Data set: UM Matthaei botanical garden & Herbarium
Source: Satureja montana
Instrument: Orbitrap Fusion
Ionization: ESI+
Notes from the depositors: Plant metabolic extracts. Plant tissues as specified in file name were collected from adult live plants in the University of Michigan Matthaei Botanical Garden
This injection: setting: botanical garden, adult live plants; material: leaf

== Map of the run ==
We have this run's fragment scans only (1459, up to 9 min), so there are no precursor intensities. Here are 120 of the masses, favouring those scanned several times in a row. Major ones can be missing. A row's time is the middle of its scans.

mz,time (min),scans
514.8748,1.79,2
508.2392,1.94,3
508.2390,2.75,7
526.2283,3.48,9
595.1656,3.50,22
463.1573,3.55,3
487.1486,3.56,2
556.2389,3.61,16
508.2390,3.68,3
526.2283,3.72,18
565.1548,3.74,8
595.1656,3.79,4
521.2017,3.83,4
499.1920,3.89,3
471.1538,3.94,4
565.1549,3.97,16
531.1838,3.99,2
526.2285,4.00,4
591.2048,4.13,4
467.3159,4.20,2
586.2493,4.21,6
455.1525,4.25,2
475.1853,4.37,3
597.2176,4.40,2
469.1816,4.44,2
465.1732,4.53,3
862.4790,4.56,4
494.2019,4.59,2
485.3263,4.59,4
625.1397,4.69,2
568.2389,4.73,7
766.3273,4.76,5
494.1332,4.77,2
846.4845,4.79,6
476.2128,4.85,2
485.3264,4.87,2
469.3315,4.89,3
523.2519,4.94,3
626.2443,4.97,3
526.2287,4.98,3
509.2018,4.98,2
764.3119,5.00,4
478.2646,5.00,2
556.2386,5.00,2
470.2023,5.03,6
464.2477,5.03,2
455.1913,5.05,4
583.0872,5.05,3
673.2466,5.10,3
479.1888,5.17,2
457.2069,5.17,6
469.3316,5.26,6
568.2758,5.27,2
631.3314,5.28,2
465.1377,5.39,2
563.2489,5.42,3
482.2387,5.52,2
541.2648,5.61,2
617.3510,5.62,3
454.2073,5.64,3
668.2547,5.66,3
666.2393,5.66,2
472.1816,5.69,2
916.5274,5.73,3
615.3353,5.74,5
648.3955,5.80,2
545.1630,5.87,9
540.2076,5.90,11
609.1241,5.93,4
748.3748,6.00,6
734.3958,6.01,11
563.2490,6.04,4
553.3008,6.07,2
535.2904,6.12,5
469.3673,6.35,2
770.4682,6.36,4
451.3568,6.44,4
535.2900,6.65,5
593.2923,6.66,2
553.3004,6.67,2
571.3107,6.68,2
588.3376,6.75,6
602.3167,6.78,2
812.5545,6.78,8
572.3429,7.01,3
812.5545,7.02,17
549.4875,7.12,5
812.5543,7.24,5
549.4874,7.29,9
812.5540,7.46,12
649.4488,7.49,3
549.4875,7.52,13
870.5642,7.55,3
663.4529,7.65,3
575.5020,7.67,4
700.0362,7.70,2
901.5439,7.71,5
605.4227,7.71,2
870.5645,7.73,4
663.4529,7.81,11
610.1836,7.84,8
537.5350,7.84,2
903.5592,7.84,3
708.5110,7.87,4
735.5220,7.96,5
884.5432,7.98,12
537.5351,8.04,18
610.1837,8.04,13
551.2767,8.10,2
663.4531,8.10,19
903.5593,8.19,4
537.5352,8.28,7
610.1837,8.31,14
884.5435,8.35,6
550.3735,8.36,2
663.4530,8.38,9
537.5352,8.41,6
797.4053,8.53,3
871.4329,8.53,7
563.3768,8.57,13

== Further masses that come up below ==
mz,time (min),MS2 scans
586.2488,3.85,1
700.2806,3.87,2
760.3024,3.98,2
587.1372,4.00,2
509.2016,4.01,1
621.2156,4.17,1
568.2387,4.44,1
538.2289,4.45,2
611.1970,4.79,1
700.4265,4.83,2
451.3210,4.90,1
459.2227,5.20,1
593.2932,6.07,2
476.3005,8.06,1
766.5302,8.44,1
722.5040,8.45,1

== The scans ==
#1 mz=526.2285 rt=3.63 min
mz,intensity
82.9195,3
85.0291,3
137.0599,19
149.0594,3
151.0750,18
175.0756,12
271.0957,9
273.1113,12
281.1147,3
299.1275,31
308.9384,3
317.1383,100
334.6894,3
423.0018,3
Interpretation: [M+NH4]+ of C25H32O11; a weak lead is 4,7'-Epoxy-3'-methoxy-4',5,9,9'-lignanetetrol 9'-glucoside, COc1cc(C2Oc3c(O)cc(CCCO)cc3C2COC2OC(CO)C(O)C(O)C2O)ccc1O or something close to it. Class: 2-arylbenzofuran flavonoids.
Peaks:
137.0599 C8H9O2+
151.0750 C9H11O2+
175.0756 C11H11O2+
271.0957 C16H15O4+
273.1113 C16H17O4+
299.1275 C18H19O4+
317.1383 C18H21O5+
Chance of each structure for C25H32O11 [M+NH4]+:
4,7'-Epoxy-3'-methoxy-4',5,9,9'-lignanetetrol 9'-glucoside, COc1cc(C2Oc3c(O)cc(CCCO)cc3C2COC2OC(CO)C(O)C(O)C2O)ccc1O: 0.28
Massonianoside D, COc1cc(C2Oc3c(O)cc(CCCO)cc3C2CO)ccc1OC1OC(CO)C(O)C(O)C1O: 0.04
something else: 0.68

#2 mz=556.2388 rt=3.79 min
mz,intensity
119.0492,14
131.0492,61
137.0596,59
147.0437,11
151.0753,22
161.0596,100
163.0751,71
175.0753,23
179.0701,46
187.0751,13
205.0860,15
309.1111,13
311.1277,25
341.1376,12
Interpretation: [M+NH4]+ of C26H34O12; a weak lead is COc1cc(C(OC2OC(CO)C(O)C(O)C2O)C(CO)Oc2ccc(C=CCO)cc2OC)ccc1O or something close to it.
Peaks:
119.0492 C8H7O+
131.0492 C9H7O+
137.0596 C8H9O2+
147.0437 C9H7O2+
151.0753 C9H11O2+
161.0596 C10H9O2+
163.0751 C10H11O2+
175.0753 C11H11O2+
179.0701 C10H11O3+
187.0751 C12H11O2+
205.0860 C12H13O3+

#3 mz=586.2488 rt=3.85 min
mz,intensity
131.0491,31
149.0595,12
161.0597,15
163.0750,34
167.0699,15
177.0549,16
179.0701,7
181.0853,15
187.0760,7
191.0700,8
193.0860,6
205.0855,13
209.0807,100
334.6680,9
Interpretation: [M+NH4]+ of C27H36O13; a weak lead is COc1cc(C=CCO)ccc1OC(CO)C(OC1OC(CO)C(O)C(O)C1O)c1cc(OC)c(O)c(OC)c1 or something close to it.
Peaks:
131.0491 C9H7O+
149.0595 C9H9O2+
161.0597 C10H9O2+
163.0750 C10H11O2+
167.0699 C9H11O3+
177.0549 C10H9O3+
179.0701 C10H11O3+
181.0853 C10H13O3+
187.0760 C12H11O2+
191.0700 C11H11O3+
193.0860 C11H13O3+
205.0855 C12H13O3+
209.0807 C11H13O4+
Chance of each structure for C27H36O13 [M+NH4]+:
COc1cc(C=CCO)ccc1OC(CO)C(OC1OC(CO)C(O)C(O)C1O)c1cc(OC)c(O)c(OC)c1: 0.15
COc1cc(C=CCO)ccc1OC(CO)C(O)c1cc(OC)c(OC2OC(CO)C(O)C(O)C2O)c(OC)c1: 0.07
Guaiacylglycerol beta-sinapyl ether 7-O-glucoside, COc1cc(C(OC2OC(CO)C(O)C(O)C2O)C(CO)Oc2c(OC)cc(C=CCO)cc2OC)ccc1O: 0.04
Citrusin B, COc1cc(C(O)C(CO)Oc2c(OC)cc(C=CCO)cc2OC)ccc1OC1OC(CO)C(O)C(O)C1O: 0.03
something else: 0.71

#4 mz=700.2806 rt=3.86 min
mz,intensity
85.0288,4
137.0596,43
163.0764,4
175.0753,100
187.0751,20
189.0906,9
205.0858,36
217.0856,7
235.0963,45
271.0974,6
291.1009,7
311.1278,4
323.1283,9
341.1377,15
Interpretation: [M+NH4]+, C32H42O16, COc1cc(C2OCC3C(c4ccc(OC5OC(CO)C(O)C(O)C5O)c(OC)c4)OCC23)ccc1OC1OC(CO)C(O)C(O)C1O, Pinoresinol diglucoside [level 2] Regioisomers cannot be ruled out by MS2. (Lignans, neolignans and related compounds > Lignan glycosides).
Peaks:
85.0288 C4H5O2+
137.0596 C8H9O2+
175.0753 C11H11O2+
187.0751 C12H11O2+
189.0906 C12H13O2+
205.0858 C12H13O3+
217.0856 C13H13O3+
235.0963 C13H15O4+
271.0974 C16H15O4+
291.1009 C19H15O3+
311.1278 C19H19O4+
323.1283 C20H19O4+
341.1377 C20H21O5+

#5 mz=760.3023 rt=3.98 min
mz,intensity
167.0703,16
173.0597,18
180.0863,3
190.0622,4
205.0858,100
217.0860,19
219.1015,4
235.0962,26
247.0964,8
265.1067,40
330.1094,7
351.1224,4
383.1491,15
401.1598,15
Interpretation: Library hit: Eleutheroside E; C34H46O18; [M+NH4]+; c1(OC)cc(C2OCC3C(c4cc(OC)c(OC5OC(CO)C(O)C(O)C5O)c(OC)c4)OCC23)cc(OC)c1OC1OC(CO)C(O)C(O)C1O. Isomers are not excluded. Compound class: Lignans, neolignans and related compounds > Lignan glycosides.
Peaks:
167.0703 C9H11O3+
173.0597 C11H9O2+
205.0858 C12H13O3+
217.0860 C13H13O3+
219.1015 C13H15O3+
235.0962 C13H15O4+
247.0964 C14H15O4+
265.1067 C14H17O5+
351.1224 C21H19O5+
383.1491 C22H23O6+
401.1598 C22H25O7+

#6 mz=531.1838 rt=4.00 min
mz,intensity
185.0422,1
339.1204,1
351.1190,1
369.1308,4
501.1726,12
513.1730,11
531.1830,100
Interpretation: [M+Na]+ of C25H32O11; a weak lead is Clemastanin A, COc1cc(C2Oc3c(OC4OC(CO)C(O)C(O)C4O)cc(CCCO)cc3C2CO)ccc1O or something close to it.
Peaks:
185.0422 C6H10NaO5+
339.1204 C18H20NaO5+ loss of C7H12O6
351.1190 C19H20NaO5+ loss of C6H12O6
369.1308 C19H22NaO6+ loss of C6H10O5
501.1726 C24H30NaO10+ loss of CH2O
513.1730 C25H30NaO10+ loss of H2O
531.1830 precursor
Chance of each structure for C25H32O11 [M+Na]+:
Clemastanin A, COc1cc(C2Oc3c(OC4OC(CO)C(O)C(O)C4O)cc(CCCO)cc3C2CO)ccc1O: 0.07
Massonianoside D, COc1cc(C2Oc3c(O)cc(CCCO)cc3C2CO)ccc1OC1OC(CO)C(O)C(O)C1O: 0.05
something else: 0.88

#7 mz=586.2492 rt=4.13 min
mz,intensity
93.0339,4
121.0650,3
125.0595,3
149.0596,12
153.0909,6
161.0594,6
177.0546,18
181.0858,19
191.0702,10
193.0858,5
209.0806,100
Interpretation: [M+NH4]+ of C27H36O13; a weak lead is Citrusin B, COc1cc(C(O)C(CO)Oc2c(OC)cc(C=CCO)cc2OC)ccc1OC1OC(CO)C(O)C(O)C1O or something close to it.
Peaks:
93.0339 C6H5O+
149.0596 C9H9O2+
153.0909 C9H13O2+
161.0594 C10H9O2+
177.0546 C10H9O3+
181.0858 C10H13O3+
191.0702 C11H11O3+
193.0858 C11H13O3+
209.0806 C11H13O4+
Chance of each structure for C27H36O13 [M+NH4]+:
Citrusin B, COc1cc(C(O)C(CO)Oc2c(OC)cc(C=CCO)cc2OC)ccc1OC1OC(CO)C(O)C(O)C1O: 0.30
Guaiacylglycerol beta-sinapyl ether 7-O-glucoside, COc1cc(C(OC2OC(CO)C(O)C(O)C2O)C(CO)Oc2c(OC)cc(C=CCO)cc2OC)ccc1O: 0.11
COc1cc(C(O)C(CO)Oc2c(OC)cc(C=CCOC3OC(CO)C(O)C(O)C3O)cc2OC)ccc1O: 0.03
something else: 0.56

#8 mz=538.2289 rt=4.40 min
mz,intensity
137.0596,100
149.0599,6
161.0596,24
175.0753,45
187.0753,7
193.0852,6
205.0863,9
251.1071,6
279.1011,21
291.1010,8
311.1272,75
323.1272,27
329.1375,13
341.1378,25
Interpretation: Tentative: Dehydrodiconiferyl alcohol 4-O-beta-D-glucopyranoside (C26H32O11, [M+NH4]+), COc1cc(C2Oc3c(OC)cc(C=CCO)cc3C2CO)ccc1OC1OC(CO)C(O)C(O)C1O, or a close isomer. Class: Phenylpropanoids and polyketides > 2-arylbenzofuran flavonoids.
Peaks:
137.0596 C8H9O2+
149.0599 C9H9O2+
161.0596 C10H9O2+
175.0753 C11H11O2+
187.0753 C12H11O2+
193.0852 C11H13O3+
205.0863 C12H13O3+
251.1071 C17H15O2+
279.1011 C18H15O3+
291.1010 C19H15O3+
311.1272 C19H19O4+
329.1375 C19H21O5+
341.1378 C20H21O5+ loss of C6H15NO6

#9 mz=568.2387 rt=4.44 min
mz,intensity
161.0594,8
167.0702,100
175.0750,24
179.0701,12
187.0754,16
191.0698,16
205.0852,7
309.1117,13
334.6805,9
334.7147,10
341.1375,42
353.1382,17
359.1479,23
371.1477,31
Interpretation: [M+NH4]+ of C27H34O12; a weak lead is Scorzonoside, COc1cc(C2Oc3c(OC)cc(C=CCO)cc3C2CO)cc(OC)c1OC1OC(CO)C(O)C(O)C1O or something close to it. Class: 2-arylbenzofuran flavonoids.
Peaks:
161.0594 C10H9O2+
167.0702 C9H11O3+
175.0750 C11H11O2+
179.0701 C10H11O3+
187.0754 C12H11O2+
191.0698 C11H11O3+
205.0852 C12H13O3+
309.1117 C19H17O4+
341.1375 C20H21O5+
359.1479 C20H23O6+
371.1477 C21H23O6+ loss of C6H15NO6
Chance of each structure for C27H34O12 [M+NH4]+:
Scorzonoside, COc1cc(C2Oc3c(OC)cc(C=CCO)cc3C2CO)cc(OC)c1OC1OC(CO)C(O)C(O)C1O: 0.13
COc1cc(C2Oc3c(OC)cc(C=CCO)cc3C2COC2OC(CO)C(O)C(O)C2O)cc(OC)c1O: 0.04
something else: 0.83

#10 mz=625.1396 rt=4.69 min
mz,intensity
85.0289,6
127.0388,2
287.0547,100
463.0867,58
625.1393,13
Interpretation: [M+H]+ of C27H28O17; a weak lead is Luteolin 7-glucuronide-3'-glucoside, O=C(O)C1OC(Oc2cc(O)c3c(=O)cc(-c4ccc(O)c(OC5OC(CO)C(O)C(O)C5O)c4)oc3c2)C(O)C(O)C1O or something close to it. Class: Flavonoids.
Peaks:
85.0289 C4H5O2+
287.0547 C15H11O6+
463.0867 C21H19O12+ loss of C6H10O5
625.1393 precursor
Chance of each structure for C27H28O17 [M+H]+:
Luteolin 7-glucuronide-3'-glucoside, O=C(O)C1OC(Oc2cc(O)c3c(=O)cc(-c4ccc(O)c(OC5OC(CO)C(O)C(O)C5O)c4)oc3c2)C(O)C(O)C1O: 0.08
Luteolin 4'-glucoside 7-galacturonide, O=C(O)C1OC(Oc2cc(O)c3c(=O)cc(-c4ccc(OC5OC(CO)C(O)C(O)C5O)c(O)c4)oc3c2)C(O)C(O)C1O: 0.07
something else: 0.85

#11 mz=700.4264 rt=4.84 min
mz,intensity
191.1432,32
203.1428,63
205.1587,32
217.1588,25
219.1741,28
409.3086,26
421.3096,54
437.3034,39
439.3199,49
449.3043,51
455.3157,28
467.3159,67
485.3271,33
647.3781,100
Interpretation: Likely CC1(C)CCC2(C(=O)OC3OC(CO)C(O)C(O)C3O)CCC3(C)C(=CCC4C5(C)CC(O)C(O)C(C)(CO)C5C(O)CC43C)C2C1O or a close isomer (C36H58O12, [M+NH4]+). Class: Prenol lipids.
Peaks:
191.1432 C13H19O+
203.1428 C14H19O+
205.1587 C14H21O+
217.1588 C15H21O+
219.1741 C15H23O+
647.3781 C36H55O10+ loss of 2 H2O + NH3

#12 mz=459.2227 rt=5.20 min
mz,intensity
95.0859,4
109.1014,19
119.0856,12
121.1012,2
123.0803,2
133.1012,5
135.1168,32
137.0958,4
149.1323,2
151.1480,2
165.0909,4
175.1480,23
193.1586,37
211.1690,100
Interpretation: [M+H]+ of C22H34O10; a weak lead is CC1=CC(=O)CC(C)(C)C1CCC(C)OC1OC(COC(=O)CC(=O)O)C(O)C(O)C1O or something close to it. Class: Fatty Acyls.
Peaks:
109.1014 C8H13+
119.0856 C9H11+
133.1012 C10H13+
135.1168 C10H15+
175.1480 C13H19+
193.1586 C13H21O+
211.1690 C13H23O2+

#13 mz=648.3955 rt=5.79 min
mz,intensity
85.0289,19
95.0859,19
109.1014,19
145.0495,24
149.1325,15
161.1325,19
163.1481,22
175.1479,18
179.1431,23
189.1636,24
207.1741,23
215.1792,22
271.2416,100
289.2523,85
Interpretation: Level 3: C32H54O12 | [M+NH4]+ | Lyciumoside I or isomer | O1C(CO)C(O)C(O)C(O)C1OCC(C)=CCCC(C)=CCCC(C)=CCCC(C)(C=C)OC1OC(CO)C(O)C(O)C1O. Class: Lipids and lipid-like molecules / Prenol lipids.
Peaks:
109.1014 C8H13+
145.0495 C6H9O4+
149.1325 C11H17+
161.1325 C12H17+
163.1481 C12H19+
175.1479 C13H19+
189.1636 C14H21+
215.1792 C16H23+
271.2416 C20H31+
289.2523 C20H33O+

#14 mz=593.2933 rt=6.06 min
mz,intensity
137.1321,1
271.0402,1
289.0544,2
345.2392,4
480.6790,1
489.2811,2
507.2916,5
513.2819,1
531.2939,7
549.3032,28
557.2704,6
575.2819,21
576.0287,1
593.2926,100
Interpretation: Likely C=C1C(OC2OC(CO)C(O)C(O)C2O)CC2C(C)(C)C(O)CCC2(C)C1CCC(C)=CCOC(=O)CC(=O)O or a close isomer (C29H46O11, [M+Na]+). Class: Prenol lipids.
Peaks:
137.1321 C10H17+
345.2392 C20H34NaO3+
489.2811 C26H42NaO7+ loss of C3H4O4
507.2916 C26H44NaO8+ loss of C3H2O3
513.2819 C28H42NaO7+ loss of CH4O4
531.2939 C28H44NaO8+ loss of CH2O3
549.3032 C28H46NaO9+ loss of CO2
575.2819 C29H44NaO10+ loss of H2O
593.2926 precursor
Chance of each structure for C29H46O11 [M+Na]+:
C=C1C(OC2OC(CO)C(O)C(O)C2O)CC2C(C)(C)C(O)CCC2(C)C1CCC(C)=CCOC(=O)CC(=O)O: 0.29
C=C1C(OC2OC(COC(=O)CC(=O)O)C(O)C(O)C2O)CC2C(C)(C)C(O)CCC2(C)C1CCC(C)=CCO: 0.11
something else: 0.60

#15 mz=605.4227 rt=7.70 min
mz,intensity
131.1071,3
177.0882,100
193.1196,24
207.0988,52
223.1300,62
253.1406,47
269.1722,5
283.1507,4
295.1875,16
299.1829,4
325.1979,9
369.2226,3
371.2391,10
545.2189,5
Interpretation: [M+Na]+ of C30H62O10; a weak lead is Polidocanol, CCCCCCCCCCCCOCCOCCOCCOCCOCCOCCOCCOCCOCCO or something close to it. This ion alone may not settle the call.
Peaks:
269.1722 C13H26NaO4+
299.1829 C14H28NaO5+
371.2391 C18H36NaO6+

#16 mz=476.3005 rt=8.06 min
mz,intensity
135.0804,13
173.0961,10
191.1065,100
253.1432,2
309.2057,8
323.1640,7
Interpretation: Likely CCCCOCCOCC(O)COc1ccc(C(C)(C)c2ccc(OCC3CO3)cc2)cc1 (C27H38O6, [M+NH4]+). Class: Benzene and substituted derivatives.
Peaks:
135.0804 C9H11O+
173.0961 C12H13O+
191.1065 C12H15O2+ (piece *C(C)(C)c1ccc(OCC2CO2)cc1)
309.2057 C18H29O4+ (piece *C(C)(C)c1ccc(OCC(O)COCCOCCCC)cc1)
Chance of each structure for C27H38O6 [M+NH4]+:
CCCCOCCOCC(O)COc1ccc(C(C)(C)c2ccc(OCC3CO3)cc2)cc1: 0.78
something else: 0.22

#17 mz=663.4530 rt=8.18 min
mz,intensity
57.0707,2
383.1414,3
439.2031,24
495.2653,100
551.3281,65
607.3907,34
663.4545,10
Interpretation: C42H63O4P, seen as [M+H]+. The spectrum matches Tris(2,4-di-tert-butylphenyl)phosphate, CC(C)(C)c1ccc(OP(=O)(Oc2ccc(C(C)(C)C)cc2C(C)(C)C)Oc2ccc(C(C)(C)C)cc2C(C)(C)C)c(C(C)(C)C)c1 (MSI level 2). Class: Organic phosphoric acids and derivatives.
Peaks:
383.1414 C22H24O4P+
439.2031 C26H32O4P+
495.2653 C30H40O4P+ loss of C12H24
551.3281 C34H48O4P+ loss of C8H16
607.3907 C38H56O4P+ loss of C4H8
663.4545 precursor

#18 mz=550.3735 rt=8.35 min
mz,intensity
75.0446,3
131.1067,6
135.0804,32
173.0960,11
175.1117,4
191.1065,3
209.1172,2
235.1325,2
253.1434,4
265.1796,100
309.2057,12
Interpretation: Tentatively CCCCOCCOCC(O)COc1ccc(C(C)(C)c2ccc(OCC(O)COCCCC)cc2)cc1 (C31H48O7, [M+NH4]+). Class: Benzene and substituted derivatives.
Peaks:
131.1067 C7H15O2+
135.0804 C9H11O+
173.0960 C12H13O+
253.1434 C14H21O4+
265.1796 C16H25O3+
309.2057 C18H29O4+
Chance of each structure for C31H48O7 [M+NH4]+:
CCCCOCCOCC(O)COc1ccc(C(C)(C)c2ccc(OCC(O)COCCCC)cc2)cc1: 0.65
CC(C)COCCOCC(O)COc1ccc(C(C)(C)c2ccc(OCC(O)COCC(C)C)cc2)cc1 (in silico): 0.03
something else: 0.32

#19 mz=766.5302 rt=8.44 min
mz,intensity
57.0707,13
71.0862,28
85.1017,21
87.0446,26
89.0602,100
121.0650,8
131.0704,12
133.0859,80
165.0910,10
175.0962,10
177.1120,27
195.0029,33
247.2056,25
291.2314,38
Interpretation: [M+NH4]+ of C39H72O13; a weak lead is CCCCCCCCCc1ccc(OCCOCCOCCOCCOCCOCCOCCOCCOCCOCCOCCOCCO)cc1 or something close to it.
Peaks:
57.0707 C4H9+
71.0862 C5H11+
85.1017 C6H13+
87.0446 C4H7O2+
89.0602 C4H9O2+
121.0650 C8H9O+
131.0704 C6H11O3+
133.0859 C6H13O3+
165.0910 C10H13O2+
175.0962 C8H15O4+
177.1120 C8H17O4+
247.2056 C17H27O+
291.2314 C19H31O2+
Chance of each structure for C39H72O13 [M+NH4]+:
CCCCCCCCCc1ccc(OCCOCCOCCOCCOCCOCCOCCOCCOCCOCCOCCOCCO)cc1: 0.33
CCCCCCC(C)(C)c1ccc(OCCOCCOCCOCCOCCOCCOCCOCCOCCOCCOCCOCCO)cc1: 0.04
something else: 0.63

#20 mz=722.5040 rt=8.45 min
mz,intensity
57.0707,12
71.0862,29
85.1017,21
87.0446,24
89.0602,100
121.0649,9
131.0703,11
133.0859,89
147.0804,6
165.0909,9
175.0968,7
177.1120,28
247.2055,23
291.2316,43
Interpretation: [M+NH4]+ of C37H68O12; a weak lead is CCCCCCCCCc1ccc(OCCOCCOCCOCCOCCOCCOCCOCCOCCOCCOCCO)cc1 or something close to it. Class: Phenol ethers.
Peaks:
57.0707 C4H9+
71.0862 C5H11+
85.1017 C6H13+
87.0446 C4H7O2+
89.0602 C4H9O2+
121.0649 C8H9O+
131.0703 C6H11O3+
133.0859 C6H13O3+
147.0804 C10H11O+
165.0909 C10H13O2+
175.0968 C8H15O4+
177.1120 C8H17O4+
247.2055 C17H27O+
291.2316 C19H31O2+
Chance of each structure for C37H68O12 [M+NH4]+:
CCCCCCCCCc1ccc(OCCOCCOCCOCCOCCOCCOCCOCCOCCOCCOCCO)cc1: 0.37
CCCCCCC(C)(C)c1ccc(OCCOCCOCCOCCOCCOCCOCCOCCOCCOCCOCCO)cc1: 0.11
CCC(C)CCC(CC)c1ccc(OCCOCCOCCOCCOCCOCCOCCOCCOCCOCCOCCO)cc1: 0.06
something else: 0.46

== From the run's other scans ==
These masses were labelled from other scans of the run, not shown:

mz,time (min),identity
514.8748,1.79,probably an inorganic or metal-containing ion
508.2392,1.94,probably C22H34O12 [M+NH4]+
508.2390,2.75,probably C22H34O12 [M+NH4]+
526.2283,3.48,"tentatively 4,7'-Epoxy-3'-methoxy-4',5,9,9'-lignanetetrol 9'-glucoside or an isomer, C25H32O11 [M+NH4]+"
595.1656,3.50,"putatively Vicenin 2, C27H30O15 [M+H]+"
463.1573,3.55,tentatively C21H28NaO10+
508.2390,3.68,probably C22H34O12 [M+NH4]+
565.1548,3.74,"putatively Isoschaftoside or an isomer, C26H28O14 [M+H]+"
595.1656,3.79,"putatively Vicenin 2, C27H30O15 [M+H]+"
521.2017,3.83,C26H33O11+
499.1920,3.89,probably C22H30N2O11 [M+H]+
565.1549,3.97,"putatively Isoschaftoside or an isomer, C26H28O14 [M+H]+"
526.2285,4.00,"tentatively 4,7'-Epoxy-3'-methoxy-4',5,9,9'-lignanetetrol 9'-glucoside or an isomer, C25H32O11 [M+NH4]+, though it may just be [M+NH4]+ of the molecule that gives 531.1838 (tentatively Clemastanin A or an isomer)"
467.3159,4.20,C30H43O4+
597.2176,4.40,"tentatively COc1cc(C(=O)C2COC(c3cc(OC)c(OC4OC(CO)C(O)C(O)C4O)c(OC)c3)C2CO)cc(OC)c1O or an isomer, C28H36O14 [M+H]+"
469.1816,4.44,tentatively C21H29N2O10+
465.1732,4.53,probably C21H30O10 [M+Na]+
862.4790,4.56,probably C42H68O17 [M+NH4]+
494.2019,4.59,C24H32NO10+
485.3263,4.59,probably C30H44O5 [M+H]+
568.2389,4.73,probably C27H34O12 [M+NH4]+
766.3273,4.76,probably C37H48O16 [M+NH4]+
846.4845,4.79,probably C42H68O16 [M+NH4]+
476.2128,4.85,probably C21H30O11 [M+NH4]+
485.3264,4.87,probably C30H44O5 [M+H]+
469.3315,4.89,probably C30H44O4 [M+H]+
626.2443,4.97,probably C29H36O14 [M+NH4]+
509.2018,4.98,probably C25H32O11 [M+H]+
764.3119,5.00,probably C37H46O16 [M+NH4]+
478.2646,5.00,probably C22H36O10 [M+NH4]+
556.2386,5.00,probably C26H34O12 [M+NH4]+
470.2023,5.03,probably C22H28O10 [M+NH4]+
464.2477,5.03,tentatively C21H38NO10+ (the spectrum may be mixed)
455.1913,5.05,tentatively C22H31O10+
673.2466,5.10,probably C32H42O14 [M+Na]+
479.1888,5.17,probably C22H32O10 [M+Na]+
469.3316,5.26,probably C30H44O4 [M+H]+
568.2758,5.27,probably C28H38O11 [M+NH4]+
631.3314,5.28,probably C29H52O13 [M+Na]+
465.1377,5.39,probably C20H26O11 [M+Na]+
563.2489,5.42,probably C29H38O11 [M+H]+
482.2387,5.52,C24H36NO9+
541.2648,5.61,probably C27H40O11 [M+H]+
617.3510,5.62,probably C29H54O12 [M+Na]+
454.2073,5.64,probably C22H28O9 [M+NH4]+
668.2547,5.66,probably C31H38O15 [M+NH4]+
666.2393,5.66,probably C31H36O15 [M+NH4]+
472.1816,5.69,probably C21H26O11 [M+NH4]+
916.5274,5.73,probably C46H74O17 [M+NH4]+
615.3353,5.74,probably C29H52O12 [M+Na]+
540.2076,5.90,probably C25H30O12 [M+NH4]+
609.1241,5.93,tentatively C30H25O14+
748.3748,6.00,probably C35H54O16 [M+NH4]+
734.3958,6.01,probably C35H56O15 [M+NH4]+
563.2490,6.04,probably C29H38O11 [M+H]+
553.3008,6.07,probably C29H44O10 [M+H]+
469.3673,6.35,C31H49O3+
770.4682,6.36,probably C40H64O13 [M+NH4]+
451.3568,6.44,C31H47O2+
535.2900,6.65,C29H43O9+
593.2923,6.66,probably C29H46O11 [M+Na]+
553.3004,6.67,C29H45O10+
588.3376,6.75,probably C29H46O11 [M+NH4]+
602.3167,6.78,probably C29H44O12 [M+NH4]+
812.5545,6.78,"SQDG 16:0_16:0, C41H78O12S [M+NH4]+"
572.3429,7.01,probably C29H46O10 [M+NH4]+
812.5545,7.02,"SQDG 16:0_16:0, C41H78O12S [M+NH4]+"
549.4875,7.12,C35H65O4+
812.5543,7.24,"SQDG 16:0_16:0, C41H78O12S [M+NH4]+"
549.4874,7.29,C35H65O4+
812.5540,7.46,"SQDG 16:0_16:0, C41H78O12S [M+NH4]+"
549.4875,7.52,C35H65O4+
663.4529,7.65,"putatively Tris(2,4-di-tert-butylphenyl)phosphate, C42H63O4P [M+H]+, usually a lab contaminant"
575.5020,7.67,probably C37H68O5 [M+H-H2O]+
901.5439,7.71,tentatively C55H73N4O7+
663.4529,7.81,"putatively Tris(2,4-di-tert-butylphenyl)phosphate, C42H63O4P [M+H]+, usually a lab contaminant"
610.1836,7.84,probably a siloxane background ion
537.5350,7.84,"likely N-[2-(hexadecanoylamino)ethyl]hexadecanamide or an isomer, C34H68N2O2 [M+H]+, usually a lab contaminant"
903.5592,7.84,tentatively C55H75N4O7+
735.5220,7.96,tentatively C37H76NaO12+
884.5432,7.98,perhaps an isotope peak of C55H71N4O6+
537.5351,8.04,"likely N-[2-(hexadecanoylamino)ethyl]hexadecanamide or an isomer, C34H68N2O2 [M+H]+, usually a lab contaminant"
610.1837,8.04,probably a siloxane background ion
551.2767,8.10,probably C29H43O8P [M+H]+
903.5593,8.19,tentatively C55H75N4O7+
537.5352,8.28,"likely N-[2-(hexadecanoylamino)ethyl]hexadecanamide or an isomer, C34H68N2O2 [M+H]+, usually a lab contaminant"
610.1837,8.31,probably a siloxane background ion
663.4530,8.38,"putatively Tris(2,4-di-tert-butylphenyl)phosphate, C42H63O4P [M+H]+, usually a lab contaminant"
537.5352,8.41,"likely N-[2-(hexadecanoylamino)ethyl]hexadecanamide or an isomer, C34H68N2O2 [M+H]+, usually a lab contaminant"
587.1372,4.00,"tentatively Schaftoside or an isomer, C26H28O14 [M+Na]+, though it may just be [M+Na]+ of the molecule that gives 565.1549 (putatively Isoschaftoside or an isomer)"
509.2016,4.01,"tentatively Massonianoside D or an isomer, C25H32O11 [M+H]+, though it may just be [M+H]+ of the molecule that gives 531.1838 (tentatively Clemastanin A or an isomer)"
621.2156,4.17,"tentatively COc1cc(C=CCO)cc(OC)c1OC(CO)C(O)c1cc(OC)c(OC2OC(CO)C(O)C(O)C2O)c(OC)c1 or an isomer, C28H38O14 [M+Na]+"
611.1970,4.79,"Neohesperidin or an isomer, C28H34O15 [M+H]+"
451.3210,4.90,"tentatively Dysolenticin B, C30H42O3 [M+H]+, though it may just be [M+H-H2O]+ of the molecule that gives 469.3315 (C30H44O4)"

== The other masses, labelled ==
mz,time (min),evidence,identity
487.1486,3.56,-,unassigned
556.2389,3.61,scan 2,"tentatively COc1cc(C(OC2OC(CO)C(O)C(O)C2O)C(CO)Oc2ccc(C=CCO)cc2OC)ccc1O or an isomer, C26H34O12 [M+NH4]+"
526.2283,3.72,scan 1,"tentatively 4,7'-Epoxy-3'-methoxy-4',5,9,9'-lignanetetrol 9'-glucoside or an isomer, C25H32O11 [M+NH4]+"
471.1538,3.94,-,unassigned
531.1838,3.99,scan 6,"tentatively Clemastanin A or an isomer, C25H32O11 [M+Na]+"
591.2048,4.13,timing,probably [M+Na]+ of the molecule that gives 586.2493 (tentatively Citrusin B or an isomer)
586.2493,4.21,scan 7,"tentatively Citrusin B or an isomer, C27H36O13 [M+NH4]+"
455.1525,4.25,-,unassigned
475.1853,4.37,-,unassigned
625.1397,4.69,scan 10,"tentatively Luteolin 7-glucuronide-3'-glucoside or an isomer, C27H28O17 [M+H]+"
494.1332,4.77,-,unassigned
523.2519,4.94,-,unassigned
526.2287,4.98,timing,probably [M+NH4]+ of the molecule that gives 509.2018 (C25H32O11)
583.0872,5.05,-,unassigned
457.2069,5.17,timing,probably [M+H]+ of the molecule that gives 479.1888 (C22H32O10)
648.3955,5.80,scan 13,"tentatively Lyciumoside I or an isomer, C32H54O12 [M+NH4]+"
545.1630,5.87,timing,probably [M+Na]+ of the molecule that gives 540.2076 (C25H30O12)
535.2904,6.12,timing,probably [M+H-H2O]+ of the molecule that gives 553.3008 (C29H44O10)
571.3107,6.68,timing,probably [M+H]+ of the molecule that gives 588.3376 (C29H46O11)
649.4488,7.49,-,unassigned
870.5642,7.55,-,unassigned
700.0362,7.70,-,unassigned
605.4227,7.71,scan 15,"tentatively Polidocanol or an isomer, C30H62O10 [M+Na]+, usually a lab contaminant"
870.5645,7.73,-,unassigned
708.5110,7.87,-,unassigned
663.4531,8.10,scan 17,"putatively Tris(2,4-di-tert-butylphenyl)phosphate, C42H63O4P [M+H]+, usually a lab contaminant"
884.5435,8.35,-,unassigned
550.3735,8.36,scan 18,"tentatively CCCCOCCOCC(O)COc1ccc(C(C)(C)c2ccc(OCC(O)COCCCC)cc2)cc1, C31H48O7 [M+NH4]+, usually a lab contaminant"
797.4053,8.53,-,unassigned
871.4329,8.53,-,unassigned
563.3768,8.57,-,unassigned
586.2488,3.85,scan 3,"tentatively COc1cc(C=CCO)ccc1OC(CO)C(OC1OC(CO)C(O)C(O)C1O)c1cc(OC)c(O)c(OC)c1 or an isomer, C27H36O13 [M+NH4]+"
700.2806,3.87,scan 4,"putatively Pinoresinol diglucoside or an isomer, C32H42O16 [M+NH4]+"
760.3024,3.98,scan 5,"putatively Eleutheroside E or an isomer, C34H46O18 [M+NH4]+"
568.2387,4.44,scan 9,"tentatively Scorzonoside or an isomer, C27H34O12 [M+NH4]+"
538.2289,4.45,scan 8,"tentatively Dehydrodiconiferyl alcohol 4-O-beta-D-glucopyranoside or an isomer, C26H32O11 [M+NH4]+"
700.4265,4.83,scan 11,"likely CC1(C)CCC2(C(=O)OC3OC(CO)C(O)C(O)C3O)CCC3(C)C(=CCC4C5(C)CC(O)C(O)C(C)(CO)C5C(O)CC43C)C2C1O or an isomer, C36H58O12 [M+NH4]+"
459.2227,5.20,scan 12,"tentatively CC1=CC(=O)CC(C)(C)C1CCC(C)OC1OC(COC(=O)CC(=O)O)C(O)C(O)C1O or an isomer, C22H34O10 [M+H]+"
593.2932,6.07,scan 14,"likely C=C1C(OC2OC(CO)C(O)C(O)C2O)CC2C(C)(C)C(O)CCC2(C)C1CCC(C)=CCOC(=O)CC(=O)O or an isomer, C29H46O11 [M+Na]+"
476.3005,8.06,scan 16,"likely CCCCOCCOCC(O)COc1ccc(C(C)(C)c2ccc(OCC3CO3)cc2)cc1, C27H38O6 [M+NH4]+, usually a lab contaminant"
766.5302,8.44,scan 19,"tentatively CCCCCCCCCc1ccc(OCCOCCOCCOCCOCCOCCOCCOCCOCCOCCOCCOCCO)cc1 or an isomer, C39H72O13 [M+NH4]+, usually a lab contaminant"
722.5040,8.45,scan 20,"tentatively CCCCCCCCCc1ccc(OCCOCCOCCOCCOCCOCCOCCOCCOCCOCCOCCO)cc1 or an isomer, C37H68O12 [M+NH4]+, usually a lab contaminant"

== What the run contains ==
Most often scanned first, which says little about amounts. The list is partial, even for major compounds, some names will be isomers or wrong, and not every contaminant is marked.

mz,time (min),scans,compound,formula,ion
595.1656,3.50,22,putatively Vicenin 2,C27H30O15,[M+H]+
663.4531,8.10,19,"putatively Tris(2,4-di-tert-butylphenyl)phosphate, usually a lab contaminant",C42H63O4P,[M+H]+
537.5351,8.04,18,"likely N-[2-(hexadecanoylamino)ethyl]hexadecanamide or an isomer, usually a lab contaminant",C34H68N2O2,[M+H]+
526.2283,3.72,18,"tentatively 4,7'-Epoxy-3'-methoxy-4',5,9,9'-lignanetetrol 9'-glucoside or an isomer",C25H32O11,[M+NH4]+
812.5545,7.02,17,SQDG 16:0_16:0,C41H78O12S,[M+NH4]+
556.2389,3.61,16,tentatively COc1cc(C(OC2OC(CO)C(O)C(O)C2O)C(CO)Oc2ccc(C=CCO)cc2OC)ccc1O or an isomer,C26H34O12,[M+NH4]+
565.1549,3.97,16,putatively Isoschaftoside or an isomer,C26H28O14,[M+H]+
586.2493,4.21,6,tentatively Citrusin B or an isomer,C27H36O13,[M+NH4]+
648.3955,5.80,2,tentatively Lyciumoside I or an isomer,C32H54O12,[M+NH4]+
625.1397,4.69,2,tentatively Luteolin 7-glucuronide-3'-glucoside or an isomer,C27H28O17,[M+H]+
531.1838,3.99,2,tentatively Clemastanin A or an isomer,C25H32O11,[M+Na]+
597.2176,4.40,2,tentatively COc1cc(C(=O)C2COC(c3cc(OC)c(OC4OC(CO)C(O)C(O)C4O)c(OC)c3)C2CO)cc(OC)c1O or an isomer,C28H36O14,[M+H]+
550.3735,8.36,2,"tentatively CCCCOCCOCC(O)COc1ccc(C(C)(C)c2ccc(OCC(O)COCCCC)cc2)cc1, usually a lab contaminant",C31H48O7,[M+NH4]+
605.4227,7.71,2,"tentatively Polidocanol or an isomer, usually a lab contaminant",C30H62O10,[M+Na]+
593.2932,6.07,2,likely C=C1C(OC2OC(CO)C(O)C(O)C2O)CC2C(C)(C)C(O)CCC2(C)C1CCC(C)=CCOC(=O)CC(=O)O or an isomer,C29H46O11,[M+Na]+
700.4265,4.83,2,likely CC1(C)CCC2(C(=O)OC3OC(CO)C(O)C(O)C3O)CCC3(C)C(=CCC4C5(C)CC(O)C(O)C(C)(CO)C5C(O)CC43C)C2C1O or an isomer,C36H58O12,[M+NH4]+
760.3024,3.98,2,putatively Eleutheroside E or an isomer,C34H46O18,[M+NH4]+
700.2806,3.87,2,putatively Pinoresinol diglucoside or an isomer,C32H42O16,[M+NH4]+
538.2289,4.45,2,tentatively Dehydrodiconiferyl alcohol 4-O-beta-D-glucopyranoside or an isomer,C26H32O11,[M+NH4]+
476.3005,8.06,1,"likely CCCCOCCOCC(O)COc1ccc(C(C)(C)c2ccc(OCC3CO3)cc2)cc1, usually a lab contaminant",C27H38O6,[M+NH4]+
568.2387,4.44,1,tentatively Scorzonoside or an isomer,C27H34O12,[M+NH4]+
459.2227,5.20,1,tentatively CC1=CC(=O)CC(C)(C)C1CCC(C)OC1OC(COC(=O)CC(=O)O)C(O)C(O)C1O or an isomer,C22H34O10,[M+H]+
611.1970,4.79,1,Neohesperidin or an isomer,C28H34O15,[M+H]+
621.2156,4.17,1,tentatively COc1cc(C=CCO)cc(OC)c1OC(CO)C(O)c1cc(OC)c(OC2OC(CO)C(O)C(O)C2O)c(OC)c1 or an isomer,C28H38O14,[M+Na]+
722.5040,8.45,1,"tentatively CCCCCCCCCc1ccc(OCCOCCOCCOCCOCCOCCOCCOCCOCCOCCOCCO)cc1 or an isomer, usually a lab contaminant",C37H68O12,[M+NH4]+
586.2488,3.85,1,tentatively COc1cc(C=CCO)ccc1OC(CO)C(OC1OC(CO)C(O)C(O)C1O)c1cc(OC)c(O)c(OC)c1 or an isomer,C27H36O13,[M+NH4]+
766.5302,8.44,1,"tentatively CCCCCCCCCc1ccc(OCCOCCOCCOCCOCCOCCOCCOCCOCCOCCOCCOCCO)cc1 or an isomer, usually a lab contaminant",C39H72O13,[M+NH4]+